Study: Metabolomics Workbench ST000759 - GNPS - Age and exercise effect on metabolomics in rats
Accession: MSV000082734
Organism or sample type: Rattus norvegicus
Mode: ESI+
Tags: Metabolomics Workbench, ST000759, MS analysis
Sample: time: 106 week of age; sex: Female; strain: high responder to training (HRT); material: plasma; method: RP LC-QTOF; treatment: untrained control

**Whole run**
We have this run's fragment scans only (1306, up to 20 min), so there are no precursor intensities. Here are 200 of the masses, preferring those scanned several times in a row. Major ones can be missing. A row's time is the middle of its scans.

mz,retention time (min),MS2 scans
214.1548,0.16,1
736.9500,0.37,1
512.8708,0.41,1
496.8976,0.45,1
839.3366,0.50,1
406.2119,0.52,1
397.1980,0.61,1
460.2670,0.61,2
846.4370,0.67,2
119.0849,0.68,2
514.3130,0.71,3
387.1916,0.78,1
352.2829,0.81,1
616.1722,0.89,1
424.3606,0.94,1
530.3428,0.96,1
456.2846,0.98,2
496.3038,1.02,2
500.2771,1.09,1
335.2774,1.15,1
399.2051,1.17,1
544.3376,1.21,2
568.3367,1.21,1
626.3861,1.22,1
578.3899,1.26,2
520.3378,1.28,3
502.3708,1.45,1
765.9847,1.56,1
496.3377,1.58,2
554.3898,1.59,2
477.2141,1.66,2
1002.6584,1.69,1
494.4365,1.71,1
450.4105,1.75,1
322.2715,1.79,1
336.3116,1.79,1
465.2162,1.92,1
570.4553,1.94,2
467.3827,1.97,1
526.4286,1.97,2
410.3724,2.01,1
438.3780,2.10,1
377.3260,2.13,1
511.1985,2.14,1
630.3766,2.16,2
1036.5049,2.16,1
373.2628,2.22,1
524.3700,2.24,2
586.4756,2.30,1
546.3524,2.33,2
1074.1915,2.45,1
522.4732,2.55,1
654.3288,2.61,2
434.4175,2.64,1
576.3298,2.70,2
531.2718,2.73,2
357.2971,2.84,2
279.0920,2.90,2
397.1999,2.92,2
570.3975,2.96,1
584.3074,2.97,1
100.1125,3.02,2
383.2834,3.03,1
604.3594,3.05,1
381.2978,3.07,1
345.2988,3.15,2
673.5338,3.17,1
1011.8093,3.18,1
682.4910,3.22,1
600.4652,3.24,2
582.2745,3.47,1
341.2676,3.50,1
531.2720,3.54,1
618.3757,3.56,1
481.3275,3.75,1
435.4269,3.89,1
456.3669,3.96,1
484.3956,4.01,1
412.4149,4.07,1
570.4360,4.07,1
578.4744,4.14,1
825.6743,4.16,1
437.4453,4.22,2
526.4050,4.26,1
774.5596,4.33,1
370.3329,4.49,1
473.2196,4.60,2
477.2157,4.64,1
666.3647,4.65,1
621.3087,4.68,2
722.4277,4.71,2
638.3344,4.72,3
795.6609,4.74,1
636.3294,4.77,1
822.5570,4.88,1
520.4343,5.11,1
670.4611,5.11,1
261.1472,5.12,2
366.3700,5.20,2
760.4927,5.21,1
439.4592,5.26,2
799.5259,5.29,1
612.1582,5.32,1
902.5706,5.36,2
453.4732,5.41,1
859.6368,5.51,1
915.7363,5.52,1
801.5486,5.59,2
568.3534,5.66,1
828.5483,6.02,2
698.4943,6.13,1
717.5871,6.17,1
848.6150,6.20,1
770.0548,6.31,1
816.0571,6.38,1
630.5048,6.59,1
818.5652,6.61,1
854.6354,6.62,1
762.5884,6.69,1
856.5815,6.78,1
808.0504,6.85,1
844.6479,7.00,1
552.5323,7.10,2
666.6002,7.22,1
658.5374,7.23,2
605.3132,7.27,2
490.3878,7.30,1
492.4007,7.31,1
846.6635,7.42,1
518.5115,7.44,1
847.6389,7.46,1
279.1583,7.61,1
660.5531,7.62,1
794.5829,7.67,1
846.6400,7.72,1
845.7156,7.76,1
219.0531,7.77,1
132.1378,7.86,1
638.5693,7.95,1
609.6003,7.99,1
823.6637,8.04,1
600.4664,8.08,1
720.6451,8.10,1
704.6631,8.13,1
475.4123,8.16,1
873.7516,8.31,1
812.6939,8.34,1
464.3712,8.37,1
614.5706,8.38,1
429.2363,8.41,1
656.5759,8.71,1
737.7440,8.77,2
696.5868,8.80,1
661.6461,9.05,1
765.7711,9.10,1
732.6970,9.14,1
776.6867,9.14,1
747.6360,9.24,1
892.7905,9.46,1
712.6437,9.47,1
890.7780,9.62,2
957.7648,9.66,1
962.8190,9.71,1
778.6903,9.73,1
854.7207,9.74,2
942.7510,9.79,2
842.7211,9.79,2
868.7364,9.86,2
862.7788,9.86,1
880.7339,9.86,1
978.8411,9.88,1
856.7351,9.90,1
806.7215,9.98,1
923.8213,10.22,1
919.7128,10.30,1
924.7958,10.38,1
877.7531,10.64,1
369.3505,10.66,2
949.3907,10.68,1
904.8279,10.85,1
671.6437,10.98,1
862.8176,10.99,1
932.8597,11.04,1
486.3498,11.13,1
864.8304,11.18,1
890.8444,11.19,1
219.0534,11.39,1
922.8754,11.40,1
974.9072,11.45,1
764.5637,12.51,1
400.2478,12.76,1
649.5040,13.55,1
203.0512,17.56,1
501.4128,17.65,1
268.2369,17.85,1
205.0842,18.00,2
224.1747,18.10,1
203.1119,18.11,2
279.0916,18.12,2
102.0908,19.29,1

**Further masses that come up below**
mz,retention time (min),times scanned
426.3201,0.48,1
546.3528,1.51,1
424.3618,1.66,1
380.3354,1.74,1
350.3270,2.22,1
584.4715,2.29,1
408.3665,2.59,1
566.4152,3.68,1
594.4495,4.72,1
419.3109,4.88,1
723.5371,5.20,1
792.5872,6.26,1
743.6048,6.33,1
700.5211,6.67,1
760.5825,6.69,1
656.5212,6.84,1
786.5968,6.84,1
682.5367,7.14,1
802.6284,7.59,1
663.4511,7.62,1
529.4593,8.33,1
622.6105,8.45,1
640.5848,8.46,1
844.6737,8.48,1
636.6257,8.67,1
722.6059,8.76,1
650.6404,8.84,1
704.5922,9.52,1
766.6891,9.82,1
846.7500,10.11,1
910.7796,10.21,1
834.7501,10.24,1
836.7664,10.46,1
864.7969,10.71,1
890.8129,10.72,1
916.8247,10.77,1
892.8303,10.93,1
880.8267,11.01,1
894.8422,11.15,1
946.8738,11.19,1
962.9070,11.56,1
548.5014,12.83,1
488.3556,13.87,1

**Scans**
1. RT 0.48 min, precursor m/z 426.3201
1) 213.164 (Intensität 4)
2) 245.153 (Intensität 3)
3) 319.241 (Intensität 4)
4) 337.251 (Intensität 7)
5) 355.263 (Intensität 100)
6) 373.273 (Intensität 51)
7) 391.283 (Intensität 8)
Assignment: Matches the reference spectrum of cholic acid. Formula C24H40O5, ion [M+NH4]+, structure CC(CCC(=O)O)C1CCC2C3C(O)CC4CC(O)CCC4(C)C3CC(O)C12C.

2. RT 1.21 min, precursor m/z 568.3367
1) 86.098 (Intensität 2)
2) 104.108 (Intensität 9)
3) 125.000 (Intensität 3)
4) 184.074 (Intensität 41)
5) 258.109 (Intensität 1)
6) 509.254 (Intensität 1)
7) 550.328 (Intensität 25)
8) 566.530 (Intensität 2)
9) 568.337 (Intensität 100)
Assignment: Fragments are those of a lysophosphatidylcholine. Mass fits LPC 22:6, C30H50NO7P, as [M+H]+.

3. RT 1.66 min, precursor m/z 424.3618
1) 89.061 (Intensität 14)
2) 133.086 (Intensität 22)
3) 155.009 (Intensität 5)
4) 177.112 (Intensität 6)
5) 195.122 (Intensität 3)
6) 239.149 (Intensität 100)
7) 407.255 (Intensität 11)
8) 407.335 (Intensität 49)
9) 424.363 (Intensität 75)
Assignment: Laureth-5, CCCCCCCCCCCCOCCOCCOCCOCCOCCO or a close isomer (C22H46O6, [M+NH4]+). (p = 0.95). Class: Organooxygen compounds.
Candidates for C22H46O6 [M+NH4]+, with the chance of each:
- Laureth-5, CCCCCCCCCCCCOCCOCCOCCOCCOCCO, p=0.39
- CCCCCCCCCCC(C)OCCOCCOCCOCCOCCO, p=0.04
- other, p=0.57

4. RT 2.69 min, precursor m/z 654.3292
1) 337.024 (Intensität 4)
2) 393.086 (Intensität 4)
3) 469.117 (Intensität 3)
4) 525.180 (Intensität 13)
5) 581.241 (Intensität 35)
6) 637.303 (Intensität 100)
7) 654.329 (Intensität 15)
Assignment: [M+NH4]+ of C33H50O8P2; best candidate, uncertain: CC(C)(C)c1ccc(OP2(=O)OCC3(CO2)COP(=O)(Oc2ccc(C(C)(C)C)cc2C(C)(C)C)OC3)c(C(C)(C)C)c1. (p = 0.63).
Candidates for C33H50O8P2 [M+NH4]+, with the chance of each:
- CC(C)(C)c1ccc(OP2(=O)OCC3(CO2)COP(=O)(Oc2ccc(C(C)(C)C)cc2C(C)(C)C)OC3)c(C(C)(C)C)c1, p=0.63
- other, p=0.37

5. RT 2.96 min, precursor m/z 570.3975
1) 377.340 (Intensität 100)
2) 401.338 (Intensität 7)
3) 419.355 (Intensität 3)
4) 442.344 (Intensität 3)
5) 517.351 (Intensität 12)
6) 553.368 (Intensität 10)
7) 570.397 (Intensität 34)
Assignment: Tentatively CCCCCCCCCCCCCCCCCCCc1cc(O)cc(OC2OC(C(=O)O)C(O)C(O)C2O)c1 or a related isomer (C31H52O8, [M+NH4]+). (p = 0.70)

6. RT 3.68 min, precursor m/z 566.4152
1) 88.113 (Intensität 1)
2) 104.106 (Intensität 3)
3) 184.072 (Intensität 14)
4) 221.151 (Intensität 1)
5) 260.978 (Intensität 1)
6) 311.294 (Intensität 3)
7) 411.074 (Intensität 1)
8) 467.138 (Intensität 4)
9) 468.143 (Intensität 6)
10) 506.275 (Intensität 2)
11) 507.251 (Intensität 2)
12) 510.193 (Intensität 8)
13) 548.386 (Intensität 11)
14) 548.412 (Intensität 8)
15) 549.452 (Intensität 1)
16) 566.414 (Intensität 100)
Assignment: Level 3: LPC 21:0 | C29H60NO7P | [M+H]+.

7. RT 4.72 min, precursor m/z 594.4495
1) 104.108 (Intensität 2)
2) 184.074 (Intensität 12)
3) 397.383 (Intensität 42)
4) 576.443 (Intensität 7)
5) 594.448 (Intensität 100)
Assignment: Losses from the precursor: H2O to 576.443. Likely the lipid PC O-23:0 (C31H64NO7P, [M+H]+). (p = 0.81)

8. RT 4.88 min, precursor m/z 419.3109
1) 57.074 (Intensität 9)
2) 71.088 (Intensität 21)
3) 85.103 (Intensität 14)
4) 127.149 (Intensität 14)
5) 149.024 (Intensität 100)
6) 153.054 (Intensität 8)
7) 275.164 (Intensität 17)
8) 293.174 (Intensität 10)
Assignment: Likely Diisononyl phthalate, CC(C)CCCCCCOC(=O)c1ccccc1C(=O)OCCCCCCC(C)C or a close isomer (C26H42O4, [M+H]+). (p = 0.76) Class: Benzene and substituted derivatives.

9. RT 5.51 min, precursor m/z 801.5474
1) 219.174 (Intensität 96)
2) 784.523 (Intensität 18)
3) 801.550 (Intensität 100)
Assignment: Losses from the precursor: NH3 to 784.523. [M+NH4]+ of C48H69N3O6; best candidate, uncertain: Irganox 3114, CC(C)(C)c1cc(Cn2c(=O)n(Cc3cc(C(C)(C)C)c(O)c(C(C)(C)C)c3)c(=O)n(Cc3cc(C(C)(C)C)c(O)c(C(C)(C)C)c3)c2=O)cc(C(C)(C)C)c1O. (p = 0.65). Class: Benzene and substituted derivatives.
Candidates for C48H69N3O6 [M+NH4]+, with the chance of each:
- Irganox 3114, CC(C)(C)c1cc(Cn2c(=O)n(Cc3cc(C(C)(C)C)c(O)c(C(C)(C)C)c3)c(=O)n(Cc3cc(C(C)(C)C)c(O)c(C(C)(C)C)c3)c2=O)cc(C(C)(C)C)c1O, p=0.65
- other, p=0.35

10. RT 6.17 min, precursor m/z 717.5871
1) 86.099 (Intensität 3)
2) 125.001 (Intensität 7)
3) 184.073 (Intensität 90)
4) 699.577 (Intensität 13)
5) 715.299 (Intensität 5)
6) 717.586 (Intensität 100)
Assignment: Lipid: SM 35:1;O2 (C40H81N2O6P, [M+H]+).

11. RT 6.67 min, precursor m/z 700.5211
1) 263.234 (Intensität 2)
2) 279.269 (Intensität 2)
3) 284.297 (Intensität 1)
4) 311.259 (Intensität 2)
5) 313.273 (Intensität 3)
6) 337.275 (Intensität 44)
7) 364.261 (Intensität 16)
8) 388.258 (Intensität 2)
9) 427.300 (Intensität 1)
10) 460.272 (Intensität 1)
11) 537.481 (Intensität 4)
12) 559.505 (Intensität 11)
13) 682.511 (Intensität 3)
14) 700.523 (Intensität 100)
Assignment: C39H74NO7P, [M+H]+: PE O-34:3 or an isomer (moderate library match).

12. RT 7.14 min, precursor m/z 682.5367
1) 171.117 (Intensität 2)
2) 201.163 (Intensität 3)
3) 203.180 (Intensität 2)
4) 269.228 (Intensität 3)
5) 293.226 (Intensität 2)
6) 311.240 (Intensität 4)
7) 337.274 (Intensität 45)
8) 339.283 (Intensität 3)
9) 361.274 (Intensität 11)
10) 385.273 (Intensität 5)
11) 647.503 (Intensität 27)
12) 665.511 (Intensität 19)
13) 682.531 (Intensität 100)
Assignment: Fragments are those of a diacylglycerol. Mass fits DG 40:8, C43H68O5, as [M+NH4]+.

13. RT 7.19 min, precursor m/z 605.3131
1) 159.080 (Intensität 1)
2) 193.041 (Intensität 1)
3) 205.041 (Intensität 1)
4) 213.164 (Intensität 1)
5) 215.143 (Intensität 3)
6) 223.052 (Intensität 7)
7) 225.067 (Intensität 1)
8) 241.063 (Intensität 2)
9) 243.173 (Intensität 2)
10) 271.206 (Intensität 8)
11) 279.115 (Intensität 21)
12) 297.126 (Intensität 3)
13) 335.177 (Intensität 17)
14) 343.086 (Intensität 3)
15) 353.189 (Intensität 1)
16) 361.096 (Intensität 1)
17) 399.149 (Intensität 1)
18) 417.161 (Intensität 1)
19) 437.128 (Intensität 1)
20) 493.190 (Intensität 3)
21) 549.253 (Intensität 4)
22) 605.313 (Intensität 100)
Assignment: Formula C33H50O6P2, ion [M+H]+. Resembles Bis (2,4-di-tert-butylphenyl) pentaerythritol diphosphite (CC(C)(C)c1ccc(OP2OCC3(CO2)COP(Oc2ccc(C(C)(C)C)cc2C(C)(C)C)OC3)c(C(C)(C)C)c1) but not peak for peak; possibly an isomer.

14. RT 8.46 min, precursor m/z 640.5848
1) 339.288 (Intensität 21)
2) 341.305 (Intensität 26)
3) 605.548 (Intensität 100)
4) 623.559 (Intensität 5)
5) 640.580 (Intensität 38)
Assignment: DG 18:0_18:1, C39H74O5, [M+NH4]+; diacylglycerol by its class-specific fragments.

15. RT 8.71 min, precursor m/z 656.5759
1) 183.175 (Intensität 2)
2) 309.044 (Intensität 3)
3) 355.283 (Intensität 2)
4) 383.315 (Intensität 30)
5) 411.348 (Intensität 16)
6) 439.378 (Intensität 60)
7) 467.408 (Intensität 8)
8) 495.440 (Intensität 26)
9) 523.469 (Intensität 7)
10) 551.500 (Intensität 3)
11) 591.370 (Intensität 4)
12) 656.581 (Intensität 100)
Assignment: Level 3: TG 36:0 | C39H74O6 | [M+NH4]+.

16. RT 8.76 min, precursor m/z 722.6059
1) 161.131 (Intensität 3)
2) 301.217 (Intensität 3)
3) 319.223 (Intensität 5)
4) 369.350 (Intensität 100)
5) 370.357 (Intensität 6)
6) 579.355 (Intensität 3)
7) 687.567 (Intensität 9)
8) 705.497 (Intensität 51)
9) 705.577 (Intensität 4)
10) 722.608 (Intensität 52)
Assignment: Likely the lipid CE 20:4;O2 (C47H76O4, [M+NH4]+). This scan alone may not settle the call. (p = 0.85)

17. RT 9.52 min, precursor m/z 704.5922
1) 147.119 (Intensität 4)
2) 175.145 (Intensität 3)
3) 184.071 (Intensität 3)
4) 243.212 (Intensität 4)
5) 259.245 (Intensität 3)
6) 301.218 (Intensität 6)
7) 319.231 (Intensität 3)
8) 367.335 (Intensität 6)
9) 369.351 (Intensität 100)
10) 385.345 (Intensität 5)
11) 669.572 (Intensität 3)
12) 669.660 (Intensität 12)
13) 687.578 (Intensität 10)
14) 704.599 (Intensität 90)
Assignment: Likely the lipid CE 20:5;O (C47H74O3, [M+NH4]+). (p = 0.84)

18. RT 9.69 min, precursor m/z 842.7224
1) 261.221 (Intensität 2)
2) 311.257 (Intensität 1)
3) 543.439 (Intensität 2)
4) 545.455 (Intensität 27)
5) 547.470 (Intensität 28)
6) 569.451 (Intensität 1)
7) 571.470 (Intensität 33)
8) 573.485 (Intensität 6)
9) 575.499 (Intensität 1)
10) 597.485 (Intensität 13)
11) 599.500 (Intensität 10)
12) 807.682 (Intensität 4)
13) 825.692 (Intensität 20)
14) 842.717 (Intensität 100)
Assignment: triacylglycerol; TG 50:5; C53H92O6; [M+NH4]+.

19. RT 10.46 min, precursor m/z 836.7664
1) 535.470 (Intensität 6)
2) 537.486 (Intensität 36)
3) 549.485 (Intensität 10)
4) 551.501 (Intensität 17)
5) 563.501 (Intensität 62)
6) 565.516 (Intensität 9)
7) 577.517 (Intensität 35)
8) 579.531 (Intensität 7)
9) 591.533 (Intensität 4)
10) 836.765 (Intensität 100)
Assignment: [M+NH4]+ of TG 49:1, C52H98O6 (rule-based lipid annotation).

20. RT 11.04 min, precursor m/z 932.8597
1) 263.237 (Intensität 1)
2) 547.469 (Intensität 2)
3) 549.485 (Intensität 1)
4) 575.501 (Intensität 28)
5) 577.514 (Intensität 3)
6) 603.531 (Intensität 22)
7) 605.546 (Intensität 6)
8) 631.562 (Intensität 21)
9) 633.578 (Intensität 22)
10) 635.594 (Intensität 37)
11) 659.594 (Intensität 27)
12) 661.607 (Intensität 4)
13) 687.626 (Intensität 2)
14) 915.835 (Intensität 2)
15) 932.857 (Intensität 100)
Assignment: [M+NH4]+ of TG 56:2, C59H110O6 (rule-based lipid annotation).

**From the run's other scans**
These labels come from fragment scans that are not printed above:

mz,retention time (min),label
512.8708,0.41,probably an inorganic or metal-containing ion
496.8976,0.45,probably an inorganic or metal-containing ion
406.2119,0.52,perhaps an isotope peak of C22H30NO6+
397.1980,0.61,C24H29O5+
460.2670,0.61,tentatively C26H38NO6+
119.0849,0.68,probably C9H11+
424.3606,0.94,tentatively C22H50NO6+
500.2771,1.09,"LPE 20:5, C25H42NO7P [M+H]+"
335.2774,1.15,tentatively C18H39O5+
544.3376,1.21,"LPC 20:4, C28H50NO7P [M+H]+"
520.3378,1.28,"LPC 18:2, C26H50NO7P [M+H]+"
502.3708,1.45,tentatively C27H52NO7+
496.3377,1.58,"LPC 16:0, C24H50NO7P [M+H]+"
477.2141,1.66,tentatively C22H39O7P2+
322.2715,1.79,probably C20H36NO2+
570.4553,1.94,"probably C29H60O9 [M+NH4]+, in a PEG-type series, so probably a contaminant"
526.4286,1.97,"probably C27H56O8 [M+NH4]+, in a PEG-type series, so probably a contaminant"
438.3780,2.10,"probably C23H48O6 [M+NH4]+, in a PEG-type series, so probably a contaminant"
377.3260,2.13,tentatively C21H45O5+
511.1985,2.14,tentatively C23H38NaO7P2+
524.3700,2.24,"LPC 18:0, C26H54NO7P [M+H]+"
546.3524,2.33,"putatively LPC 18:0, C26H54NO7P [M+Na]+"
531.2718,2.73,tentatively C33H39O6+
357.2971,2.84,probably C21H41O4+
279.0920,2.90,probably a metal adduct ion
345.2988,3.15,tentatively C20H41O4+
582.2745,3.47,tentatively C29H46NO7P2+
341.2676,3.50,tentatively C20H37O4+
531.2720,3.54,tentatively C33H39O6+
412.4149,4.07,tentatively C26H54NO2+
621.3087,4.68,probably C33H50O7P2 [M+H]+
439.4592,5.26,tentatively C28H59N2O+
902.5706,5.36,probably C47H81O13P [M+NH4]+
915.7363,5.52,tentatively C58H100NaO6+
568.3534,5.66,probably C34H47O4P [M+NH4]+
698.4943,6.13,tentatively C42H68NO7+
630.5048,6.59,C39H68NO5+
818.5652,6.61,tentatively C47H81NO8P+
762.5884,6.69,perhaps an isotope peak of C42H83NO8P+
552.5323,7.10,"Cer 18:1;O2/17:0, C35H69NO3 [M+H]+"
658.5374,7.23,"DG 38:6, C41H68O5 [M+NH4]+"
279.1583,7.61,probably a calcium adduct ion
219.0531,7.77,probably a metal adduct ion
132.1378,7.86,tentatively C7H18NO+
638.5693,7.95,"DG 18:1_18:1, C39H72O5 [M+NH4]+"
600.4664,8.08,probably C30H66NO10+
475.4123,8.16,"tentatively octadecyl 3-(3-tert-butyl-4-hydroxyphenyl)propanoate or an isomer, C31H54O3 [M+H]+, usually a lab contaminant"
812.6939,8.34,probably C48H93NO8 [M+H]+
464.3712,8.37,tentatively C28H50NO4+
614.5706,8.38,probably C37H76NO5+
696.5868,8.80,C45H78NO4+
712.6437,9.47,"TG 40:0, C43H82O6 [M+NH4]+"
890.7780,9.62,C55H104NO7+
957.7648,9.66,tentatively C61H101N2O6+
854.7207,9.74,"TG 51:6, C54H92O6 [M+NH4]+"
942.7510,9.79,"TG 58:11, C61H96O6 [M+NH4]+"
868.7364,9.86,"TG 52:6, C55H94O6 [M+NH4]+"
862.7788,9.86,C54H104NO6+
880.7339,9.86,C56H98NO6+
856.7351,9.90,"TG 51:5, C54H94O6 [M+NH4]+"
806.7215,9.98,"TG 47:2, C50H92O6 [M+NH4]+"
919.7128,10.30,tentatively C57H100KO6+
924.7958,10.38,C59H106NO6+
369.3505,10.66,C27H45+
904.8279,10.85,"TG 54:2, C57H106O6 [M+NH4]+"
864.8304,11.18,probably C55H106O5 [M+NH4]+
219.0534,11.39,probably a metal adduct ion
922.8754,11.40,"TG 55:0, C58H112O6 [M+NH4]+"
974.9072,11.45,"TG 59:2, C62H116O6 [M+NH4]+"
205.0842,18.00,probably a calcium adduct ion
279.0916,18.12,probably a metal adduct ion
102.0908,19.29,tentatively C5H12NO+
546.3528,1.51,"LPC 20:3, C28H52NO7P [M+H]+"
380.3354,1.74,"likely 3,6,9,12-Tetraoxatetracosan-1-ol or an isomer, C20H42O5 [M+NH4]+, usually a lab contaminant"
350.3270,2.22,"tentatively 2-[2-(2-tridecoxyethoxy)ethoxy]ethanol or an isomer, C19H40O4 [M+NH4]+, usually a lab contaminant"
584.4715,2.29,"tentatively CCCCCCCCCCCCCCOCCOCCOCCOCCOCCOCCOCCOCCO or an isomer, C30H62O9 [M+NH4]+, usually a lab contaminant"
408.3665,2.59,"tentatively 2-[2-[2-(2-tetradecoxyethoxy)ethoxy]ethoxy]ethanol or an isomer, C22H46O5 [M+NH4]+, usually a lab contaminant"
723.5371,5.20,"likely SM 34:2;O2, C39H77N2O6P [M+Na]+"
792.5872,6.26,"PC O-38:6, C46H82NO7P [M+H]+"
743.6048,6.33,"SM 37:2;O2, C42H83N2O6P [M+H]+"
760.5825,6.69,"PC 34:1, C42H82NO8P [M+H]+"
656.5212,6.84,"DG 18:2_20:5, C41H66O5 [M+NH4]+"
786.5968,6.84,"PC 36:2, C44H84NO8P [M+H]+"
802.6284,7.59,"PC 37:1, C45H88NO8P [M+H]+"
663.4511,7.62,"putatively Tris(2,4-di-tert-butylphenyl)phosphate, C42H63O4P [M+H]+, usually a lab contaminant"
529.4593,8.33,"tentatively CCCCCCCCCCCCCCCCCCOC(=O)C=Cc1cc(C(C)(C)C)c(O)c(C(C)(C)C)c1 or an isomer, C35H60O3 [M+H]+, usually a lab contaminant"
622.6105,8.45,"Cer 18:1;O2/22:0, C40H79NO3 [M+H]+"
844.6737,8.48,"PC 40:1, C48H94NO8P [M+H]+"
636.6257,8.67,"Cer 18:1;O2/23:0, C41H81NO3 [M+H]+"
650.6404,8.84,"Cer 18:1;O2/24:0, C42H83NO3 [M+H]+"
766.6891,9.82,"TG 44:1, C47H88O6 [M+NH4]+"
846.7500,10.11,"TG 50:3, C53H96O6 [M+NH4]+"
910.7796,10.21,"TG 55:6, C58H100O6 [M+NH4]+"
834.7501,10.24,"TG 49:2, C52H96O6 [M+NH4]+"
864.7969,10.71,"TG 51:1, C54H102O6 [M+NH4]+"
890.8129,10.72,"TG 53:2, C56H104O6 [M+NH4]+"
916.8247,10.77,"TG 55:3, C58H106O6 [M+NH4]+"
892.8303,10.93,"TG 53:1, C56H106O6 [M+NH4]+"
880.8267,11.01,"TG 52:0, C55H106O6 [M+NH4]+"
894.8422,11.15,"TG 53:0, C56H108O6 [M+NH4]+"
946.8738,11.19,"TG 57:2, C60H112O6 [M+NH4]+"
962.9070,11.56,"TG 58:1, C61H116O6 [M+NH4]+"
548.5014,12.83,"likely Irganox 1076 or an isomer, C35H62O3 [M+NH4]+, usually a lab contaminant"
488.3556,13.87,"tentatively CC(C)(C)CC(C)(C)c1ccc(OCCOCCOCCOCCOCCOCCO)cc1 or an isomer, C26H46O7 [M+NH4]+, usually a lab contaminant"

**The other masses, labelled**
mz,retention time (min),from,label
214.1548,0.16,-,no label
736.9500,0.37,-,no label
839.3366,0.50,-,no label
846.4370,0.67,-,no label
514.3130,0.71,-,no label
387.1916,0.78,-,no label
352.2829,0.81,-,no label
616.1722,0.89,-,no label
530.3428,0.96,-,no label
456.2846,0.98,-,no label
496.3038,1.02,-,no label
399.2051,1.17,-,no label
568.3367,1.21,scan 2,"LPC 22:6, C30H50NO7P [M+H]+"
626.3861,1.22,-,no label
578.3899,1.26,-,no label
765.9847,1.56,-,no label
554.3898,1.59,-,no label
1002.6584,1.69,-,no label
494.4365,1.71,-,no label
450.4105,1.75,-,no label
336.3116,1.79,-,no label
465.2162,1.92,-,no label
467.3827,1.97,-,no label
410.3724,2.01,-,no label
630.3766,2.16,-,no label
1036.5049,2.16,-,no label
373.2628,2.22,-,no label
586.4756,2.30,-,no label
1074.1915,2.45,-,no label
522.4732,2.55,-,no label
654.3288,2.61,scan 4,"tentatively CC(C)(C)c1ccc(OP2(=O)OCC3(CO2)COP(=O)(Oc2ccc(C(C)(C)C)cc2C(C)(C)C)OC3)c(C(C)(C)C)c1, C33H50O8P2 [M+NH4]+, usually a lab contaminant"
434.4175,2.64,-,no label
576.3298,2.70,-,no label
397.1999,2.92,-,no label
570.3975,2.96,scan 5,"tentatively CCCCCCCCCCCCCCCCCCCc1cc(O)cc(OC2OC(C(=O)O)C(O)C(O)C2O)c1 or an isomer, C31H52O8 [M+NH4]+"
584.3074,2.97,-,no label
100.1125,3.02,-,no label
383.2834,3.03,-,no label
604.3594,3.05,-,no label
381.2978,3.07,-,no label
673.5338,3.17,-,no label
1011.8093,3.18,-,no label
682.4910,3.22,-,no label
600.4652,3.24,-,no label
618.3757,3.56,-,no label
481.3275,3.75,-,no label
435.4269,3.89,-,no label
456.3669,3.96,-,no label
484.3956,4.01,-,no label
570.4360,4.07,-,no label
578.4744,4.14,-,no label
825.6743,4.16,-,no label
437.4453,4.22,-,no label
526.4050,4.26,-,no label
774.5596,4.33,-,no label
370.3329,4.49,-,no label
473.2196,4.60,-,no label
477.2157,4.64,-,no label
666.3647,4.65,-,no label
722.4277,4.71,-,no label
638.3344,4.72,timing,probably [M+NH4]+ of the molecule that gives 621.3087 (C33H50O7P2)
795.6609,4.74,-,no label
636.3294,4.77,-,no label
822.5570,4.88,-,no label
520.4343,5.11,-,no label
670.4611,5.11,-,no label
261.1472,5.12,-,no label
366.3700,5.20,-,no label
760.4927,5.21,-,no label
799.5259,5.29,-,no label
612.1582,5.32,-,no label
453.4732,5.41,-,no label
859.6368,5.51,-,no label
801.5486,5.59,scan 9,"tentatively Irganox 3114, C48H69N3O6 [M+NH4]+, usually a lab contaminant"
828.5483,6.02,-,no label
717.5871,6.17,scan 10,"SM 35:1;O2, C40H81N2O6P [M+H]+"
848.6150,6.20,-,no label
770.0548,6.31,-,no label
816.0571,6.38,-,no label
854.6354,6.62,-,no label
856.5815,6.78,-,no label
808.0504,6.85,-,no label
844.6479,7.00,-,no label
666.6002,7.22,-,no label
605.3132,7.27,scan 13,"tentatively Bis (2,4-di-tert-butylphenyl) pentaerythritol diphosphite or an isomer, C33H50O6P2 [M+H]+, usually a lab contaminant"
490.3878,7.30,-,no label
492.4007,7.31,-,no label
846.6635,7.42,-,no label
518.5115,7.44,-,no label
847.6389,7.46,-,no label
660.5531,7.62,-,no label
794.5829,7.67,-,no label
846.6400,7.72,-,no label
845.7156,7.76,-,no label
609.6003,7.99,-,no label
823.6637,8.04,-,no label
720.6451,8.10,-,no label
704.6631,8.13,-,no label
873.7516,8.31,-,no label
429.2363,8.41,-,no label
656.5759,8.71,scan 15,"TG 36:0, C39H74O6 [M+NH4]+"
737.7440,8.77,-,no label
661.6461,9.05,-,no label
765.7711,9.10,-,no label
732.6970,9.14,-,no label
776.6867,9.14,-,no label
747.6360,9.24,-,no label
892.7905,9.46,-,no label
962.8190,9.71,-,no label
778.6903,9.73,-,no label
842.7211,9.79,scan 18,"TG 50:5, C53H92O6 [M+NH4]+"
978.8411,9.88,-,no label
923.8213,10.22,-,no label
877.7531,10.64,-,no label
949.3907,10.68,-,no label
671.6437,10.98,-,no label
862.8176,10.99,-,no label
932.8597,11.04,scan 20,"TG 56:2, C59H110O6 [M+NH4]+"
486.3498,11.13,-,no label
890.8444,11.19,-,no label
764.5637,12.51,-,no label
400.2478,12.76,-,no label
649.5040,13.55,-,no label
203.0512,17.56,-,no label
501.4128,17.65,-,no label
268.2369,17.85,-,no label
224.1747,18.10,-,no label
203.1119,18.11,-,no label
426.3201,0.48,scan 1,"putatively cholic acid, C24H40O5 [M+NH4]+"
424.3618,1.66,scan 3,"Laureth-5 or an isomer, C22H46O6 [M+NH4]+, usually a lab contaminant"
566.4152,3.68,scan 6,"LPC 21:0, C29H60NO7P [M+H]+"
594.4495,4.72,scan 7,"likely PC O-23:0, C31H64NO7P [M+H]+"
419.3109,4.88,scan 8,"likely Diisononyl phthalate or an isomer, C26H42O4 [M+H]+, usually a lab contaminant"
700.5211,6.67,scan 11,"tentatively PE O-34:3 or an isomer, C39H74NO7P [M+H]+"
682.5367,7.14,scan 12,"DG 40:8, C43H68O5 [M+NH4]+"
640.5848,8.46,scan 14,"DG 18:0_18:1, C39H74O5 [M+NH4]+"
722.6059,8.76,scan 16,"likely CE 20:4;O2, C47H76O4 [M+NH4]+"
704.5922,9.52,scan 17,"likely CE 20:5;O, C47H74O3 [M+NH4]+"
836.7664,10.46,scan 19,"TG 49:1, C52H98O6 [M+NH4]+"

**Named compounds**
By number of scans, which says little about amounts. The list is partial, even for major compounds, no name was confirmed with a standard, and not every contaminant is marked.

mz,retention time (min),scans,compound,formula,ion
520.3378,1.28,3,LPC 18:2,C26H50NO7P,[M+H]+
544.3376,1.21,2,LPC 20:4,C28H50NO7P,[M+H]+
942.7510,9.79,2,TG 58:11,C61H96O6,[M+NH4]+
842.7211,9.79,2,TG 50:5,C53H92O6,[M+NH4]+
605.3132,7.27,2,"tentatively Bis (2,4-di-tert-butylphenyl) pentaerythritol diphosphite or an isomer, usually a lab contaminant",C33H50O6P2,[M+H]+
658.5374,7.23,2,DG 38:6,C41H68O5,[M+NH4]+
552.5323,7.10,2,Cer 18:1;O2/17:0,C35H69NO3,[M+H]+
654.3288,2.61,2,"tentatively CC(C)(C)c1ccc(OP2(=O)OCC3(CO2)COP(=O)(Oc2ccc(C(C)(C)C)cc2C(C)(C)C)OC3)c(C(C)(C)C)c1, usually a lab contaminant",C33H50O8P2,[M+NH4]+
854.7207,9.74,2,TG 51:6,C54H92O6,[M+NH4]+
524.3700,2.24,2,LPC 18:0,C26H54NO7P,[M+H]+
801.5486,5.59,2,"tentatively Irganox 3114, usually a lab contaminant",C48H69N3O6,[M+NH4]+
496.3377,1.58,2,LPC 16:0,C24H50NO7P,[M+H]+
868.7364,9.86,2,TG 52:6,C55H94O6,[M+NH4]+
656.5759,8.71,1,TG 36:0,C39H74O6,[M+NH4]+
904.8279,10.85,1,TG 54:2,C57H106O6,[M+NH4]+
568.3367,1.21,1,LPC 22:6,C30H50NO7P,[M+H]+
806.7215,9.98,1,TG 47:2,C50H92O6,[M+NH4]+
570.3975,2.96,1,tentatively CCCCCCCCCCCCCCCCCCCc1cc(O)cc(OC2OC(C(=O)O)C(O)C(O)C2O)c1 or an isomer,C31H52O8,[M+NH4]+
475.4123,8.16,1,"tentatively octadecyl 3-(3-tert-butyl-4-hydroxyphenyl)propanoate or an isomer, usually a lab contaminant",C31H54O3,[M+H]+
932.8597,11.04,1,TG 56:2,C59H110O6,[M+NH4]+
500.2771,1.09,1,LPE 20:5,C25H42NO7P,[M+H]+
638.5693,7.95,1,DG 18:1_18:1,C39H72O5,[M+NH4]+
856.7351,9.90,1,TG 51:5,C54H94O6,[M+NH4]+
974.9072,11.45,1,TG 59:2,C62H116O6,[M+NH4]+
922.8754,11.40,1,TG 55:0,C58H112O6,[M+NH4]+
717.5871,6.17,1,SM 35:1;O2,C40H81N2O6P,[M+H]+
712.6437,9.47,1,TG 40:0,C43H82O6,[M+NH4]+
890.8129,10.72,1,TG 53:2,C56H104O6,[M+NH4]+
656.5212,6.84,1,DG 18:2_20:5,C41H66O5,[M+NH4]+
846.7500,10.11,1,TG 50:3,C53H96O6,[M+NH4]+
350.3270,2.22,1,"tentatively 2-[2-(2-tridecoxyethoxy)ethoxy]ethanol or an isomer, usually a lab contaminant",C19H40O4,[M+NH4]+
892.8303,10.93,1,TG 53:1,C56H106O6,[M+NH4]+
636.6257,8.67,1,Cer 18:1;O2/23:0,C41H81NO3,[M+H]+
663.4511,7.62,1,"putatively Tris(2,4-di-tert-butylphenyl)phosphate, usually a lab contaminant",C42H63O4P,[M+H]+
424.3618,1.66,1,"Laureth-5 or an isomer, usually a lab contaminant",C22H46O6,[M+NH4]+
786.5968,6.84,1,PC 36:2,C44H84NO8P,[M+H]+
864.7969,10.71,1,TG 51:1,C54H102O6,[M+NH4]+
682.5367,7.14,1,DG 40:8,C43H68O5,[M+NH4]+
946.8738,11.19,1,TG 57:2,C60H112O6,[M+NH4]+
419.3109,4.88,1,"likely Diisononyl phthalate or an isomer, usually a lab contaminant",C26H42O4,[M+H]+
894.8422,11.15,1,TG 53:0,C56H108O6,[M+NH4]+
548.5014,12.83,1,"likely Irganox 1076 or an isomer, usually a lab contaminant",C35H62O3,[M+NH4]+
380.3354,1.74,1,"likely 3,6,9,12-Tetraoxatetracosan-1-ol or an isomer, usually a lab contaminant",C20H42O5,[M+NH4]+
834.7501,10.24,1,TG 49:2,C52H96O6,[M+NH4]+
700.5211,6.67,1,tentatively PE O-34:3 or an isomer,C39H74NO7P,[M+H]+
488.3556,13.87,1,"tentatively CC(C)(C)CC(C)(C)c1ccc(OCCOCCOCCOCCOCCOCCO)cc1 or an isomer, usually a lab contaminant",C26H46O7,[M+NH4]+
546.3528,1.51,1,LPC 20:3,C28H52NO7P,[M+H]+
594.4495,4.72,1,likely PC O-23:0,C31H64NO7P,[M+H]+
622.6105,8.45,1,Cer 18:1;O2/22:0,C40H79NO3,[M+H]+
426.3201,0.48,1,putatively cholic acid,C24H40O5,[M+NH4]+
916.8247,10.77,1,TG 55:3,C58H106O6,[M+NH4]+
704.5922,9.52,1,likely CE 20:5;O,C47H74O3,[M+NH4]+
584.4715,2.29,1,"tentatively CCCCCCCCCCCCCCOCCOCCOCCOCCOCCOCCOCCOCCO or an isomer, usually a lab contaminant",C30H62O9,[M+NH4]+
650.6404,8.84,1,Cer 18:1;O2/24:0,C42H83NO3,[M+H]+
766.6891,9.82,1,TG 44:1,C47H88O6,[M+NH4]+
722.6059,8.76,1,likely CE 20:4;O2,C47H76O4,[M+NH4]+
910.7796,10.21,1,TG 55:6,C58H100O6,[M+NH4]+
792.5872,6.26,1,PC O-38:6,C46H82NO7P,[M+H]+
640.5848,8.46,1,DG 18:0_18:1,C39H74O5,[M+NH4]+
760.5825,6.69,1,PC 34:1,C42H82NO8P,[M+H]+
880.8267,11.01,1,TG 52:0,C55H106O6,[M+NH4]+
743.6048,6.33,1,SM 37:2;O2,C42H83N2O6P,[M+H]+
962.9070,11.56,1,TG 58:1,C61H116O6,[M+NH4]+
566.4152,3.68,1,LPC 21:0,C29H60NO7P,[M+H]+
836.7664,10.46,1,TG 49:1,C52H98O6,[M+NH4]+
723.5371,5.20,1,likely SM 34:2;O2,C39H77N2O6P,[M+Na]+
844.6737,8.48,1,PC 40:1,C48H94NO8P,[M+H]+
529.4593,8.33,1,"tentatively CCCCCCCCCCCCCCCCCCOC(=O)C=Cc1cc(C(C)(C)C)c(O)c(C(C)(C)C)c1 or an isomer, usually a lab contaminant",C35H60O3,[M+H]+
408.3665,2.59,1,"tentatively 2-[2-[2-(2-tetradecoxyethoxy)ethoxy]ethoxy]ethanol or an isomer, usually a lab contaminant",C22H46O5,[M+NH4]+
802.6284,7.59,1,PC 37:1,C45H88NO8P,[M+H]+